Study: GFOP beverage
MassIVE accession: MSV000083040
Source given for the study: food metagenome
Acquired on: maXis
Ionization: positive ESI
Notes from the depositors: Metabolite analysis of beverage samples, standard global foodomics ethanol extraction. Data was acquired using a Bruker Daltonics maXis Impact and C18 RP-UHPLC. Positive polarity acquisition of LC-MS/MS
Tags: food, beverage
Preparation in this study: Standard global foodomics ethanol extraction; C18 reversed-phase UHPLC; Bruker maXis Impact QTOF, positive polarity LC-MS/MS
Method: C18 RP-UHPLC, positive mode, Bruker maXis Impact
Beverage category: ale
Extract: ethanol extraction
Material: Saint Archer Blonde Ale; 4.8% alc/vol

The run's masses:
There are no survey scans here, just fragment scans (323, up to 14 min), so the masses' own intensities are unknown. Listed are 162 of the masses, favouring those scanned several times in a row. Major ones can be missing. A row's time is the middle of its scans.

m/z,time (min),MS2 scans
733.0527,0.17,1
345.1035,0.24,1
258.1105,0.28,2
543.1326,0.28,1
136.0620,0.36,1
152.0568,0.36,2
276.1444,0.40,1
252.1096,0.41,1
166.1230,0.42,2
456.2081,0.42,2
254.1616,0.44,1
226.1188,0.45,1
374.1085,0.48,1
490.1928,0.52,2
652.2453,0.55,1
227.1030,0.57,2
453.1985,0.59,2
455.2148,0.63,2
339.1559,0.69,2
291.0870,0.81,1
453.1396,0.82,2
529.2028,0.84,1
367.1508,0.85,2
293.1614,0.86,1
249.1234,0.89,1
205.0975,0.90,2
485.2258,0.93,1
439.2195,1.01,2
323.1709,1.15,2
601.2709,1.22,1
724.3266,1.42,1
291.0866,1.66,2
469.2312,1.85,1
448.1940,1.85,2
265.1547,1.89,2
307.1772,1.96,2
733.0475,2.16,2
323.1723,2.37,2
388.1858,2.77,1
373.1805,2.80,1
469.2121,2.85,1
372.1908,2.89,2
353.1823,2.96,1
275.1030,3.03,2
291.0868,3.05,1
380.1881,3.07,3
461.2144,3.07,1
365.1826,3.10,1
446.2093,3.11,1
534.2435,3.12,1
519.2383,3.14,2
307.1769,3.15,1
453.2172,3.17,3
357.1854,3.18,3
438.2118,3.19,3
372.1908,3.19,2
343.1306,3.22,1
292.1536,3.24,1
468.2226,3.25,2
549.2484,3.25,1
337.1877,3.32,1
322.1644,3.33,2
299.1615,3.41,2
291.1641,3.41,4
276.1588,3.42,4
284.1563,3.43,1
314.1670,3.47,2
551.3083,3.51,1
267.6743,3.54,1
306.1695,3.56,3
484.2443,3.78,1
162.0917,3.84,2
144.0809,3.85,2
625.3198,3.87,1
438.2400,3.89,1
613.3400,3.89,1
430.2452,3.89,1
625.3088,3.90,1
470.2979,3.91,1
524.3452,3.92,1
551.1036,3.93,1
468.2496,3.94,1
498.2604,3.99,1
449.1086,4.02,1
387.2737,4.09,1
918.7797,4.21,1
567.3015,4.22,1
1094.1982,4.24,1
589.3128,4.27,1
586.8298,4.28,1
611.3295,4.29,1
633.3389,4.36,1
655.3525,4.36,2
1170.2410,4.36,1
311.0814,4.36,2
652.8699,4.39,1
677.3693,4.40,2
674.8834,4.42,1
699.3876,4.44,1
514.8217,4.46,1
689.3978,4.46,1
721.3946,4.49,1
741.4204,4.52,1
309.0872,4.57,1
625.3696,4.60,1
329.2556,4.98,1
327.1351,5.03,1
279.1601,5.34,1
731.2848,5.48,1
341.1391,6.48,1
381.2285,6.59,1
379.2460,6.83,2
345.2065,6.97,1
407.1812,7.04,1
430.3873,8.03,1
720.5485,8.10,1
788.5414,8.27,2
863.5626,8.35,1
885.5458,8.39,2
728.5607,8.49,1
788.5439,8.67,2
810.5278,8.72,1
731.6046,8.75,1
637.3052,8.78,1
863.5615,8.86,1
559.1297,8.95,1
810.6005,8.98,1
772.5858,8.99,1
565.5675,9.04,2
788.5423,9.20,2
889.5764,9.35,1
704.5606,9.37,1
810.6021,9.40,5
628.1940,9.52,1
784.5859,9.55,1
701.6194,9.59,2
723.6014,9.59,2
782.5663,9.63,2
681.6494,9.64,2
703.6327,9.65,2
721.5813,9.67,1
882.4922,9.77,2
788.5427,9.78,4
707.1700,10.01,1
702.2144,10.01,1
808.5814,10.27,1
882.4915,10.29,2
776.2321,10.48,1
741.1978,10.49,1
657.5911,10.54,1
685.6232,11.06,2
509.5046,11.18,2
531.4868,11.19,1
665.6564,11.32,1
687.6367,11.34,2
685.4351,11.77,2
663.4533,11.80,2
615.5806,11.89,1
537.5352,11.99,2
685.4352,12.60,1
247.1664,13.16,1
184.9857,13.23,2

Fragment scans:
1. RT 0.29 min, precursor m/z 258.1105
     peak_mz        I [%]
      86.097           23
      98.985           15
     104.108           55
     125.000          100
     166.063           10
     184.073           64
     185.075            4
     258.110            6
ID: C8H20NO6P, seen as [M+H]+. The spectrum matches Glycero-3-phosphocholine, C[N+](C)(C)CCOP(=O)([O-])OCC(O)CO (MSI level 2). Isomers are not excluded.
Assigned peaks: 258.110 = C8H21NO6P+ precursor; 184.073 = C5H15NO4P+ phosphocholine head group; 166.063 = C5H13NO3P+ (piece *P(=O)([O-])OCC[N+](C)(C)C); 125.000 = C2H6O4P+; 104.108 = C5H14NO+ choline; 98.985 = H4O4P+; 86.097 = C5H12N+

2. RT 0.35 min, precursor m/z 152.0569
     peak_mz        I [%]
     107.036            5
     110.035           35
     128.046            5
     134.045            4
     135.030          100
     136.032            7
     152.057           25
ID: Putatively guanine (C5H5N5O, [M+H]+): n1c(N)[nH]c2nc[nH]c2c1=O The spectrum does not separate it from Isoguanine (Nc1nc(=O)[nH]c2nc[nH]c12).
Assigned peaks: 152.057 = C5H6N5O+ precursor; 135.030 = C5H3N4O+; 134.045 = C5H4N5+; 110.035 = C4H4N3O+

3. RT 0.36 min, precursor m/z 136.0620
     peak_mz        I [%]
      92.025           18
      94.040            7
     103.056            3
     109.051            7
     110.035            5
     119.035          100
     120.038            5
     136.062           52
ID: C5H5N5, seen as [M+H]+. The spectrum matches Adenine, Nc1ncnc2[nH]cnc12 (MSI level 2). Regioisomers cannot be ruled out by MS2.
Assigned peaks: 136.062 = C5H6N5+ precursor; 119.035 = C5H3N4+; 109.051 = C4H5N4+; 94.040 = C4H4N3+; 92.025 = C4H2N3+

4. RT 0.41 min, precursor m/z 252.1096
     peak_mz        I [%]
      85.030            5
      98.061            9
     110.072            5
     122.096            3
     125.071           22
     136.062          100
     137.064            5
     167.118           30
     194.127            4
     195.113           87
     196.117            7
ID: [M+H]+ of C10H13N5O3; a weak lead is Deoxyadenosine, Nc1ncnc2c1ncn2C1CC(O)C(CO)O1 or something close to it.
Assigned peaks: 195.113 = C8H13N5O+•; 167.118 = C7H13N5+•; 136.062 = C5H6N5+; 125.071 = C6H9N2O+; 110.072 = C5H8N3+
Possible structures for C10H13N5O3 [M+H]+ (probability): Deoxyadenosine, Nc1ncnc2c1ncn2C1CC(O)C(CO)O1 0.40; 5'-deoxyadenosine, CC1OC(n2cnc3c(N)ncnc32)C(O)C1O 0.06; cordycepin, Nc1ncnc2c1ncn2C1OC(CO)CC1O 0.05; something else 0.49

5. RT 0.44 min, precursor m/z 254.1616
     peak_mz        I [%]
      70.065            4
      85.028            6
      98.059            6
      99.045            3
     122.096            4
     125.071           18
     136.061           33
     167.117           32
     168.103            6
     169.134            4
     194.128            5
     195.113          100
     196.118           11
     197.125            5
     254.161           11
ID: [M+H]+ of C11H19N5O2; a weak lead is Verpacamide A, NC(N)=NCCCC1NC(=O)C2CCCN2C1=O or something close to it.
Assigned peaks: 254.161 = C11H20N5O2+ precursor; 195.113 = C10H15N2O2+; 169.134 = C9H17N2O+; 168.103 = C9H14NO2+; 167.117 = C7H13N5+•; 136.061 = C5H6N5+; 125.071 = C6H9N2O+; 122.096 = C8H12N+; 85.028 = C4H5O2+

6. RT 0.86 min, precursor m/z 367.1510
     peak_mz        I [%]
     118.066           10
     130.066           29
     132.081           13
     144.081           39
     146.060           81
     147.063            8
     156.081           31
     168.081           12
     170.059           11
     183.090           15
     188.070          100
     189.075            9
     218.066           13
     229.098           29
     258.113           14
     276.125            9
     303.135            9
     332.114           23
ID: Level 3: C17H22N2O7 | [M+H]+ | 1-beta-D-Glucopyranosyl-L-tryptophan or isomer | NC(Cc1cn(C2OC(CO)C(O)C(O)C2O)c2ccccc12)C(=O)O.
Assigned peaks: 332.114 = C17H18NO6+; 303.135 = C16H19N2O4+; 258.113 = C15H16NO3+; 229.098 = C13H13N2O2+; 218.066 = C8H12NO6+; 188.070 = C11H10NO2+; 183.090 = C9H13NO3+•; 170.059 = C8H10O4+•; 168.081 = C12H10N+; 156.081 = C11H10N+; 146.060 = C9H8NO+; 144.081 = C10H10N+; 132.081 = C9H10N+; 130.066 = C9H8N+; 118.066 = C8H8N+

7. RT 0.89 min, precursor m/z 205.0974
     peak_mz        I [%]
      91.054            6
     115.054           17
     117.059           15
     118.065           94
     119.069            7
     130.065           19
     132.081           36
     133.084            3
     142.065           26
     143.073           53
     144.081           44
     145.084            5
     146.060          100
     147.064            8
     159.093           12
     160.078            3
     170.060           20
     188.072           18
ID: Neutral formula C11H12N2O2 ([M+H]+); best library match Tryptophan, SMILES NC(Cc1c[nH]c2ccccc12)C(=O)O. Regioisomers cannot be ruled out by MS2.
Assigned peaks: 188.072 = C11H10NO2+; 170.060 = C11H8NO+; 159.093 = C10H11N2+ tryptophan immonium; 146.060 = C9H8NO+; 144.081 = C10H10N+; 143.073 = C10H9N+•; 142.065 = C10H8N+; 132.081 = C9H10N+ (piece *Cc1c[nH]c2ccccc12); 130.065 = C9H8N+ indolylmethyl (quinolinium); 118.065 = C8H8N+ (piece *c1c[nH]c2ccccc12); 115.054 = C9H7+; 91.054 = C7H7+

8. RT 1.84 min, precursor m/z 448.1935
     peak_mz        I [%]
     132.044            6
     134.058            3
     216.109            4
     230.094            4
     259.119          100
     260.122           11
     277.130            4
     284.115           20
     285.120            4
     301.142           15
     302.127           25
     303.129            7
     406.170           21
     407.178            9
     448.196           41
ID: Tentatively NC1=NC2NCC(CNc3ccc(C(=O)NC(CCC(=O)O)C(=O)O)cc3)NC2C(=O)N1 (C19H25N7O6, [M+H]+). Class: Carboxylic acids and derivatives.
Assigned peaks: 448.196 = C19H26N7O6+ precursor; 302.127 = C16H18N2O4+•; 301.142 = C14H17N6O2+; 284.115 = C14H14N5O2+; 277.130 = C13H17N4O3+; 230.094 = C12H12N3O2+; 132.044 = C8H6NO+
Possible structures for C19H25N7O6 [M+H]+ (probability): NC1=NC2NCC(CNc3ccc(C(=O)NC(CCC(=O)O)C(=O)O)cc3)NC2C(=O)N1 0.58; something else 0.42

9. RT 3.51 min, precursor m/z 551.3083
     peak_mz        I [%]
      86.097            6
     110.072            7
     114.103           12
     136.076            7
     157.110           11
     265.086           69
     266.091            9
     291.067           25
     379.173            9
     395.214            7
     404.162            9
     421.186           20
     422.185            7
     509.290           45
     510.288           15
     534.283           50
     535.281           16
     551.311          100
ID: Tentatively Hordatine A, NC(N)=NCCCCNC(=O)C=Cc1ccc2c(c1)C(C(=O)NCCCCN=C(N)N)C(c1ccc(O)cc1)O2 (C28H38N8O4, [M+H]+).
Assigned peaks: 551.311 = C28H39N8O4+ precursor; 534.283 = C28H36N7O4+; 509.290 = C27H37N6O4+; 421.186 = C21H23N7O3+•; 404.162 = C23H22N3O4+; 395.214 = C16H27N8O4+; 136.076 = C8H10NO+; 114.103 = C5H12N3+; 110.072 = C5H8N3+; 86.097 = C5H12N+
Possible structures for C28H38N8O4 [M+H]+ (probability): Hordatine A, NC(N)=NCCCCNC(=O)C=Cc1ccc2c(c1)C(C(=O)NCCCCN=C(N)N)C(c1ccc(O)cc1)O2 0.66; NNC=NCCCCNC(=O)C=Cc1ccc2c(c1)C(C(=O)NCCCCN=CNN)C(c1ccc(O)cc1)O2 0.04; something else 0.30

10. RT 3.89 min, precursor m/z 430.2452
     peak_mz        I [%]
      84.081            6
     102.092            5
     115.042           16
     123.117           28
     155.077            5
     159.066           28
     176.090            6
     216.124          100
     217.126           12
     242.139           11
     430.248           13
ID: [M+H]+ of C21H35NO8, probably COC(=O)CCC(=O)OCCN1C(C)(C)CC(OC(=O)CCC(=O)OC)CC1(C)C.
Assigned peaks: 430.248 = C21H36NO8+ precursor; 242.139 = C12H20NO4+; 216.124 = C10H18NO4+; 159.066 = C7H11O4+ (piece *CCOC(=O)CCC(=O)OC); 123.117 = C9H15+; 115.042 = C8H5N+•; 102.092 = C5H12NO+; 84.081 = C5H10N+ tetrahydropyridinium (piperidine type)
Possible structures for C21H35NO8 [M+H]+ (probability): COC(=O)CCC(=O)OCCN1C(C)(C)CC(OC(=O)CCC(=O)OC)CC1(C)C 0.78; something else 0.22

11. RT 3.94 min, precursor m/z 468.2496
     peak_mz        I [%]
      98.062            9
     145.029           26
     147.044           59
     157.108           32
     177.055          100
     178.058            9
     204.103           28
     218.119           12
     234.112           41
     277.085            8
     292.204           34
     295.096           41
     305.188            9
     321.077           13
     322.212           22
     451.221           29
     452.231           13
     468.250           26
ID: [M+H]+ of C26H33N3O5; a weak lead is COc1cc(C=CC(=O)NCCCCNCCCNC(=O)C=Cc2ccc(O)cc2)ccc1O or something close to it.
Assigned peaks: 468.250 = C26H34N3O5+ precursor; 452.231 = C26H32N2O5+•; 322.212 = C17H28N3O3+; 295.096 = C18H15O4+; 292.204 = C18H28O3+•; 218.119 = C13H16NO2+; 204.103 = C12H14NO2+; 177.055 = C10H9O3+; 147.044 = C9H7O2+; 145.029 = C9H5O2+
Possible structures for C26H33N3O5 [M+H]+ (probability): COc1cc(C=CC(=O)NCCCCNCCCNC(=O)C=Cc2ccc(O)cc2)ccc1O 0.04; COc1cc(C=CC(=O)NCCCN(CCCCN)C(=O)C=Cc2ccc(O)cc2)ccc1O 0.04; COc1cc(C=CC(=O)NCCCNCCCCNC(=O)C=Cc2ccc(O)cc2)ccc1O 0.03; COc1cc(C=CC(=O)N(CCCCN)CCCNC(=O)C=Cc2ccc(O)cc2)ccc1O 0.03; something else 0.86

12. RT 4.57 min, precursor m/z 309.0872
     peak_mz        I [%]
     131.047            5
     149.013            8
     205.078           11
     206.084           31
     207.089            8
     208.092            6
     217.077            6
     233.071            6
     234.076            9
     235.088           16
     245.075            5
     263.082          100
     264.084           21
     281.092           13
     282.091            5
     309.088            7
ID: [M+H]+ of C17H12N2O4, probably Flazin, O=C(O)c1cc2c([nH]c3ccccc32)c(-c2ccc(CO)o2)n1.
Assigned peaks: 309.088 = C17H13N2O4+ precursor; 281.092 = C16H13N2O3+; 263.082 = C16H11N2O2+; 235.088 = C15H11N2O+; 233.071 = C15H9N2O+; 217.077 = C15H9N2+; 206.084 = C14H10N2+•
Possible structures for C17H12N2O4 [M+H]+ (probability): Flazin, O=C(O)c1cc2c([nH]c3ccccc32)c(-c2ccc(CO)o2)n1 0.80; something else 0.20

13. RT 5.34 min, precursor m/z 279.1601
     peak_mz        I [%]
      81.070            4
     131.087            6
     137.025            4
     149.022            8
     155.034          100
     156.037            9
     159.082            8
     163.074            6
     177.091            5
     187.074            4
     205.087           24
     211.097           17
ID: Tentatively CC(C)=CCC1=C(O)C(O)(CC=C(C)C)C(=O)CC1=O (C16H22O4, [M+H]+).
Assigned peaks: 211.097 = C11H15O4+; 205.087 = C12H13O3+; 177.091 = C11H13O2+; 159.082 = C11H11O+; 155.034 = C7H7O4+; 81.070 = C6H9+
Possible structures for C16H22O4 [M+H]+ (probability): CC(C)=CCC1=C(O)C(O)(CC=C(C)C)C(=O)CC1=O 0.53; something else 0.47

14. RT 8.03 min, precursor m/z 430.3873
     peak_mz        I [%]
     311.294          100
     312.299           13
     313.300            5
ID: [M]+ of C25H52NO4; a weak lead is bis(2-hydroxyethyl)-methyl-(2-octadecanoyloxyethyl)azanium, CCCCCCCCCCCCCCCCCC(=O)OCC[N+](C)(CCO)CCO or something close to it.
Assigned peaks: 311.294 = C20H39O2+

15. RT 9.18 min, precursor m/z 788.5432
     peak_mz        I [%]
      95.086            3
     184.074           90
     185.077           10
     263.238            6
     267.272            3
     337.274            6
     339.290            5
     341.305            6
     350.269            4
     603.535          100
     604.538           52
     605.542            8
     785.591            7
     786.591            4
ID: Lipid: PS 36:2 (C42H78NO10P, [M+H]+). Only the total of carbons and double bonds is known.
Assigned peaks: 603.535 = C39H71O4+; 350.269 = C21H36NO3+; 341.305 = C21H41O3+; 339.290 = C21H39O3+; 337.274 = C21H37O3+; 263.238 = C18H31O+

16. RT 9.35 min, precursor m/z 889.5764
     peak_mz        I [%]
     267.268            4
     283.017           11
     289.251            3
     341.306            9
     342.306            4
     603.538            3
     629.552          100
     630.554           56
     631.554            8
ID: Tentatively the lipid PI 38:3 (C47H85O13P, [M+H]+).
Assigned peaks: 629.552 = C41H73O4+; 341.306 = C21H41O3+; 267.268 = C18H35O+

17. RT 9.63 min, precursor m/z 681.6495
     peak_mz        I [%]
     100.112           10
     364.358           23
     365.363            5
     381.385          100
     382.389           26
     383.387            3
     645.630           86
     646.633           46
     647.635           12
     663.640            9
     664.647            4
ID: [M+H]+ of C42H84N2O4; a weak lead is CCCCCCC(O)CCCCCCCCCCC(=O)NCCCCCCNC(=O)CCCCCCCCCCC(O)CCCCCC or something close to it.
Assigned peaks: 663.640 = C42H83N2O3+; 645.630 = C42H81N2O2+; 381.385 = C24H49N2O+; 364.358 = C24H46NO+; 100.112 = C6H14N+

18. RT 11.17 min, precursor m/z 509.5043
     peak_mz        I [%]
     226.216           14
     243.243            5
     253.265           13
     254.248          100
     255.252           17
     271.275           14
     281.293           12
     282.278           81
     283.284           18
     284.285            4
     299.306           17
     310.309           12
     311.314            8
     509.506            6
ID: [M+H]+ of C32H64N2O2; a weak lead is N-[2-(tetradecanoylamino)ethyl]hexadecanamide, CCCCCCCCCCCCCCCC(=O)NCCNC(=O)CCCCCCCCCCCCC or something close to it.
Assigned peaks: 509.506 = C32H65N2O2+ precursor; 299.306 = C18H39N2O+; 271.275 = C16H35N2O+; 254.248 = C16H32NO+; 253.265 = C16H33N2+; 243.243 = C14H31N2O+; 226.216 = C14H28NO+

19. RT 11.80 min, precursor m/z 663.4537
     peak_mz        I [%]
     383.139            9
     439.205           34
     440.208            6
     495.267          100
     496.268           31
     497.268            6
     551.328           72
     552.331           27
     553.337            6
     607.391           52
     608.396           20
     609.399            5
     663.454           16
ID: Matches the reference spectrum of Tris(2,4-di-tert-butylphenyl)phosphate. Formula C42H63O4P, ion [M+H]+, structure CC(C)(C)c1ccc(OP(=O)(Oc2ccc(C(C)(C)C)cc2C(C)(C)C)Oc2ccc(C(C)(C)C)cc2C(C)(C)C)c(C(C)(C)C)c1. Regioisomers cannot be ruled out by MS2.
Assigned peaks: 663.454 = C42H64O4P+ precursor; 607.391 = C38H56O4P+; 551.328 = C34H48O4P+; 495.267 = C30H40O4P+; 439.205 = C26H32O4P+

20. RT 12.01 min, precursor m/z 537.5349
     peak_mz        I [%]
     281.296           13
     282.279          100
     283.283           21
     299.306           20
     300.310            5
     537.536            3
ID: [M+H]+ of C34H68N2O2; a weak lead is N-[2-(hexadecanoylamino)ethyl]hexadecanamide, CCCCCCCCCCCCCCCC(=O)NCCNC(=O)CCCCCCCCCCCCCCC or something close to it. Class: Fatty Acyls.
Assigned peaks: 537.536 = C34H69N2O2+ precursor; 299.306 = C18H39N2O+; 282.279 = C18H36NO+; 281.296 = C18H37N2+

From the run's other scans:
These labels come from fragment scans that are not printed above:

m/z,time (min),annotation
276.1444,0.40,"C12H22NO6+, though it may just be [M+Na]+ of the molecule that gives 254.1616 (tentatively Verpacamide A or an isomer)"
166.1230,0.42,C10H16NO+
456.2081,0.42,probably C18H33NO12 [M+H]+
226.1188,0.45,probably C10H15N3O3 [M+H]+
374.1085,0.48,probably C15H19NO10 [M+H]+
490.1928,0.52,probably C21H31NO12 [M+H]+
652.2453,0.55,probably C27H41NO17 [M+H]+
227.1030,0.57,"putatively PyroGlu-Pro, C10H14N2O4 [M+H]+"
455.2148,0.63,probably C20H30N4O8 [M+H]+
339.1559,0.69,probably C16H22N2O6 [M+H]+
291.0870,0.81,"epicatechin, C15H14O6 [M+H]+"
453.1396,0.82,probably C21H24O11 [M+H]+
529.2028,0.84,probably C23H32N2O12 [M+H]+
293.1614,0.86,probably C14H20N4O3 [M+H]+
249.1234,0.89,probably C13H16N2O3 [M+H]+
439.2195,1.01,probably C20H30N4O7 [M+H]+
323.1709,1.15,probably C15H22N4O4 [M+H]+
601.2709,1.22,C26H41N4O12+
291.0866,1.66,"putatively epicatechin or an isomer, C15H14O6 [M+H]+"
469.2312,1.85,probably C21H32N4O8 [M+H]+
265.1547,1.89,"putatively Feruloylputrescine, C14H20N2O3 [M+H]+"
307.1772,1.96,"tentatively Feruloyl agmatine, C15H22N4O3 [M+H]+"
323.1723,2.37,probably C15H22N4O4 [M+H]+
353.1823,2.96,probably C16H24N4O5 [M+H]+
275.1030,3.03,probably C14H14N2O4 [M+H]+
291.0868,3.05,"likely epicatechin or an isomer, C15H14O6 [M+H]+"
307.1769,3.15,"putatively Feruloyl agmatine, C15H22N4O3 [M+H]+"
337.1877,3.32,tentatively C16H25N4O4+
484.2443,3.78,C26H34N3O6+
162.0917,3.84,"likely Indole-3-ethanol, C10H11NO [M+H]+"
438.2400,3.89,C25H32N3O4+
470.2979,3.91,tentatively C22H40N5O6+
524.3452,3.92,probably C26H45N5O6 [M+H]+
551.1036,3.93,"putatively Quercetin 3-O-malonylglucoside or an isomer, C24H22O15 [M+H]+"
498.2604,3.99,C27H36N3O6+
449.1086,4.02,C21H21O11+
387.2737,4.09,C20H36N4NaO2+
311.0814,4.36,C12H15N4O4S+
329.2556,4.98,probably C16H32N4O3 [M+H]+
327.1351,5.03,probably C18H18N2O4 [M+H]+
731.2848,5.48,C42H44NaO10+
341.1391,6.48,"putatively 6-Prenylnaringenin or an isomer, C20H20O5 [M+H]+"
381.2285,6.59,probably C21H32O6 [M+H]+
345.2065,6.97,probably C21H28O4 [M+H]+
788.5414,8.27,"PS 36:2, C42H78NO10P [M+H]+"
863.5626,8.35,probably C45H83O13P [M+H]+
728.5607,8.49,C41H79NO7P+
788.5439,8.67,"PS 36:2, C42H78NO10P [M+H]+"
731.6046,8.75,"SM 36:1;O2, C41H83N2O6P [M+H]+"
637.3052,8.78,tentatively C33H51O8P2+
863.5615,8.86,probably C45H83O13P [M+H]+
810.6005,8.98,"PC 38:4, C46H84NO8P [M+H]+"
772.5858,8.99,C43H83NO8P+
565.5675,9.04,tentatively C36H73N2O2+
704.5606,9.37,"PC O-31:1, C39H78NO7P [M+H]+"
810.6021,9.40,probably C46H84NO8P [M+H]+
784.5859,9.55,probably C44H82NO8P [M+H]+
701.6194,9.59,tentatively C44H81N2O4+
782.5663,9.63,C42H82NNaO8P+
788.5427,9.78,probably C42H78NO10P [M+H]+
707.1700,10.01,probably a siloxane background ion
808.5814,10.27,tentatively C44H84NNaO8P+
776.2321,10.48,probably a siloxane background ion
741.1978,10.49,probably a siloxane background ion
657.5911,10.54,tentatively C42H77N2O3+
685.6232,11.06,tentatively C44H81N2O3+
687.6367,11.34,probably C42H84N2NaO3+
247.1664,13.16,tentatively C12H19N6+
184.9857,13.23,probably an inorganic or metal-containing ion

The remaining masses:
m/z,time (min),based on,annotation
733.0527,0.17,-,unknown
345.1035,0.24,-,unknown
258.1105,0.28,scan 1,"putatively Glycero-3-phosphocholine, C8H20NO6P [M+H]+"
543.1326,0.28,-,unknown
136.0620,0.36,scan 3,"putatively Adenine, C5H5N5 [M+H]+"
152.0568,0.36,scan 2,"putatively guanine or an isomer, C5H5N5O [M+H]+"
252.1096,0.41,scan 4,"tentatively Deoxyadenosine or an isomer, C10H13N5O3 [M+H]+"
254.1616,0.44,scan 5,"tentatively Verpacamide A or an isomer, C11H19N5O2 [M+H]+"
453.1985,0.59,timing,probably [2M+H]+ of the molecule that gives 227.1030 (putatively PyroGlu-Pro)
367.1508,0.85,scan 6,"tentatively 1-beta-D-Glucopyranosyl-L-tryptophan or an isomer, C17H22N2O7 [M+H]+"
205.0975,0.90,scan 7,"putatively Tryptophan, C11H12N2O2 [M+H]+"
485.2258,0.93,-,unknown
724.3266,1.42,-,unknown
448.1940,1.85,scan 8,"tentatively NC1=NC2NCC(CNc3ccc(C(=O)NC(CCC(=O)O)C(=O)O)cc3)NC2C(=O)N1, C19H25N7O6 [M+H]+"
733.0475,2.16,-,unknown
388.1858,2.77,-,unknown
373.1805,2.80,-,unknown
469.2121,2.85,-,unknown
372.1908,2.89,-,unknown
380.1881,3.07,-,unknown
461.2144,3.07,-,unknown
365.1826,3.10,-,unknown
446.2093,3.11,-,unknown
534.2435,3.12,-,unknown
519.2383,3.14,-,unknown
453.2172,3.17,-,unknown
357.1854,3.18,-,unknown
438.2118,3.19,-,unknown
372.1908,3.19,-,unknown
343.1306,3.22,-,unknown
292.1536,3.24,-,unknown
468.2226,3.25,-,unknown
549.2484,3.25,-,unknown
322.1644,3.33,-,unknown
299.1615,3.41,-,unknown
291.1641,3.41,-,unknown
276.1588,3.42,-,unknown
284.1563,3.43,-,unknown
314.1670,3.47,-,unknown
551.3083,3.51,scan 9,"tentatively Hordatine A, C28H38N8O4 [M+H]+"
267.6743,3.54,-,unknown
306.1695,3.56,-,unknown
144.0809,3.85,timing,probably [M+H-H2O]+ of the molecule that gives 162.0917 (likely Indole-3-ethanol)
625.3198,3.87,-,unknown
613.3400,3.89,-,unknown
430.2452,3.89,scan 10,"likely COC(=O)CCC(=O)OCCN1C(C)(C)CC(OC(=O)CCC(=O)OC)CC1(C)C, C21H35NO8 [M+H]+, usually a lab contaminant"
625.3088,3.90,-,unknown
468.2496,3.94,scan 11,"tentatively COc1cc(C=CC(=O)NCCCCNCCCNC(=O)C=Cc2ccc(O)cc2)ccc1O or an isomer, C26H33N3O5 [M+H]+"
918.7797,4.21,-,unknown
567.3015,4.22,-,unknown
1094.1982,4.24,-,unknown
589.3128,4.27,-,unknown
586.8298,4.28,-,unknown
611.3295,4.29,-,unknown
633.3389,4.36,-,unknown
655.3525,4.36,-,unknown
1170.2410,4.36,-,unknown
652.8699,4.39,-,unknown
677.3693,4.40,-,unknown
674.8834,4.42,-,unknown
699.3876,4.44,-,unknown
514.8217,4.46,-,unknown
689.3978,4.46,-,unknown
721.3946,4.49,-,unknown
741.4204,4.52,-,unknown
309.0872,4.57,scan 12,"likely Flazin, C17H12N2O4 [M+H]+"
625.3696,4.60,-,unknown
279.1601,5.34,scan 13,"tentatively CC(C)=CCC1=C(O)C(O)(CC=C(C)C)C(=O)CC1=O, C16H22O4 [M+H]+"
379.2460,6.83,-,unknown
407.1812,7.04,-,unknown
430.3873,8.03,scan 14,"tentatively bis(2-hydroxyethyl)-methyl-(2-octadecanoyloxyethyl)azanium or an isomer, C25H52NO4 [M]+, usually a lab contaminant"
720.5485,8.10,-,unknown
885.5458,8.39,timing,probably [M+Na]+ of the molecule that gives 863.5626 (C45H83O13P)
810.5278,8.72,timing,probably [M+Na]+ of the molecule that gives 788.5439 (PS 36:2)
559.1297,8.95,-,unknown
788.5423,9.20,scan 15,"PS 36:2, C42H78NO10P [M+H]+"
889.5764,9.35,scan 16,"tentatively PI 38:3, C47H85O13P [M+H]+"
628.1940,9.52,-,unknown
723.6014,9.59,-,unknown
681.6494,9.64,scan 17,"tentatively CCCCCCC(O)CCCCCCCCCCC(=O)NCCCCCCNC(=O)CCCCCCCCCCC(O)CCCCCC or an isomer, C42H84N2O4 [M+H]+, usually a lab contaminant"
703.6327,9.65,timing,"probably [M+Na]+ of the molecule that gives 681.6494 (C42H84N2O4), usually a lab contaminant"
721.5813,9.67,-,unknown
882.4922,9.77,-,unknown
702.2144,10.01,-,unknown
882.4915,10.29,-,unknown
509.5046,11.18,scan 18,"tentatively N-[2-(tetradecanoylamino)ethyl]hexadecanamide or an isomer, C32H64N2O2 [M+H]+, usually a lab contaminant"
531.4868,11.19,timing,"probably [M+Na]+ of the molecule that gives 509.5046 (C32H64N2O2), usually a lab contaminant"
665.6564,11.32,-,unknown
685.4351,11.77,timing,"probably [M+Na]+ of the molecule that gives 663.4533 (putatively Tris(2,4-di-tert-butylphenyl)phosphate), usually a lab contaminant"
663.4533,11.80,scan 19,"putatively Tris(2,4-di-tert-butylphenyl)phosphate, C42H63O4P [M+H]+, usually a lab contaminant"
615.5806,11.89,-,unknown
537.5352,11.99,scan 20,"tentatively N-[2-(hexadecanoylamino)ethyl]hexadecanamide or an isomer, C34H68N2O2 [M+H]+, usually a lab contaminant"
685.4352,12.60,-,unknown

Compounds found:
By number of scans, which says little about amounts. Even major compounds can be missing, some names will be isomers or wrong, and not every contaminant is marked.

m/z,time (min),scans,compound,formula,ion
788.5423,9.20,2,PS 36:2,C42H78NO10P,[M+H]+
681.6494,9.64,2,"tentatively CCCCCCC(O)CCCCCCCCCCC(=O)NCCCCCCNC(=O)CCCCCCCCCCC(O)CCCCCC or an isomer, usually a lab contaminant",C42H84N2O4,[M+H]+
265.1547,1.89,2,putatively Feruloylputrescine,C14H20N2O3,[M+H]+
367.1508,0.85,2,tentatively 1-beta-D-Glucopyranosyl-L-tryptophan or an isomer,C17H22N2O7,[M+H]+
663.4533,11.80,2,"putatively Tris(2,4-di-tert-butylphenyl)phosphate, usually a lab contaminant",C42H63O4P,[M+H]+
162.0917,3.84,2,likely Indole-3-ethanol,C10H11NO,[M+H]+
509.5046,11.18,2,"tentatively N-[2-(tetradecanoylamino)ethyl]hexadecanamide or an isomer, usually a lab contaminant",C32H64N2O2,[M+H]+
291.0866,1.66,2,putatively epicatechin or an isomer,C15H14O6,[M+H]+
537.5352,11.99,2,"tentatively N-[2-(hexadecanoylamino)ethyl]hexadecanamide or an isomer, usually a lab contaminant",C34H68N2O2,[M+H]+
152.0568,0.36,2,putatively guanine or an isomer,C5H5N5O,[M+H]+
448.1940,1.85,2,tentatively NC1=NC2NCC(CNc3ccc(C(=O)NC(CCC(=O)O)C(=O)O)cc3)NC2C(=O)N1,C19H25N7O6,[M+H]+
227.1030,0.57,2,putatively PyroGlu-Pro,C10H14N2O4,[M+H]+
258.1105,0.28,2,putatively Glycero-3-phosphocholine,C8H20NO6P,[M+H]+
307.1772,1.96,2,tentatively Feruloyl agmatine,C15H22N4O3,[M+H]+
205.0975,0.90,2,putatively Tryptophan,C11H12N2O2,[M+H]+
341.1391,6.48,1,putatively 6-Prenylnaringenin or an isomer,C20H20O5,[M+H]+
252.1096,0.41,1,tentatively Deoxyadenosine or an isomer,C10H13N5O3,[M+H]+
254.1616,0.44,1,tentatively Verpacamide A or an isomer,C11H19N5O2,[M+H]+
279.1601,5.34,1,tentatively CC(C)=CCC1=C(O)C(O)(CC=C(C)C)C(=O)CC1=O,C16H22O4,[M+H]+
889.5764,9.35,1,tentatively PI 38:3,C47H85O13P,[M+H]+
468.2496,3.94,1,tentatively COc1cc(C=CC(=O)NCCCCNCCCNC(=O)C=Cc2ccc(O)cc2)ccc1O or an isomer,C26H33N3O5,[M+H]+
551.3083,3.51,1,tentatively Hordatine A,C28H38N8O4,[M+H]+
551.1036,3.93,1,putatively Quercetin 3-O-malonylglucoside or an isomer,C24H22O15,[M+H]+
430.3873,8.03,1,"tentatively bis(2-hydroxyethyl)-methyl-(2-octadecanoyloxyethyl)azanium or an isomer, usually a lab contaminant",C25H52NO4,[M]+
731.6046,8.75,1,SM 36:1;O2,C41H83N2O6P,[M+H]+
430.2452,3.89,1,"likely COC(=O)CCC(=O)OCCN1C(C)(C)CC(OC(=O)CCC(=O)OC)CC1(C)C, usually a lab contaminant",C21H35NO8,[M+H]+
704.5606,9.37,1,PC O-31:1,C39H78NO7P,[M+H]+
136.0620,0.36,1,putatively Adenine,C5H5N5,[M+H]+
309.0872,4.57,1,likely Flazin,C17H12N2O4,[M+H]+
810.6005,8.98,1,PC 38:4,C46H84NO8P,[M+H]+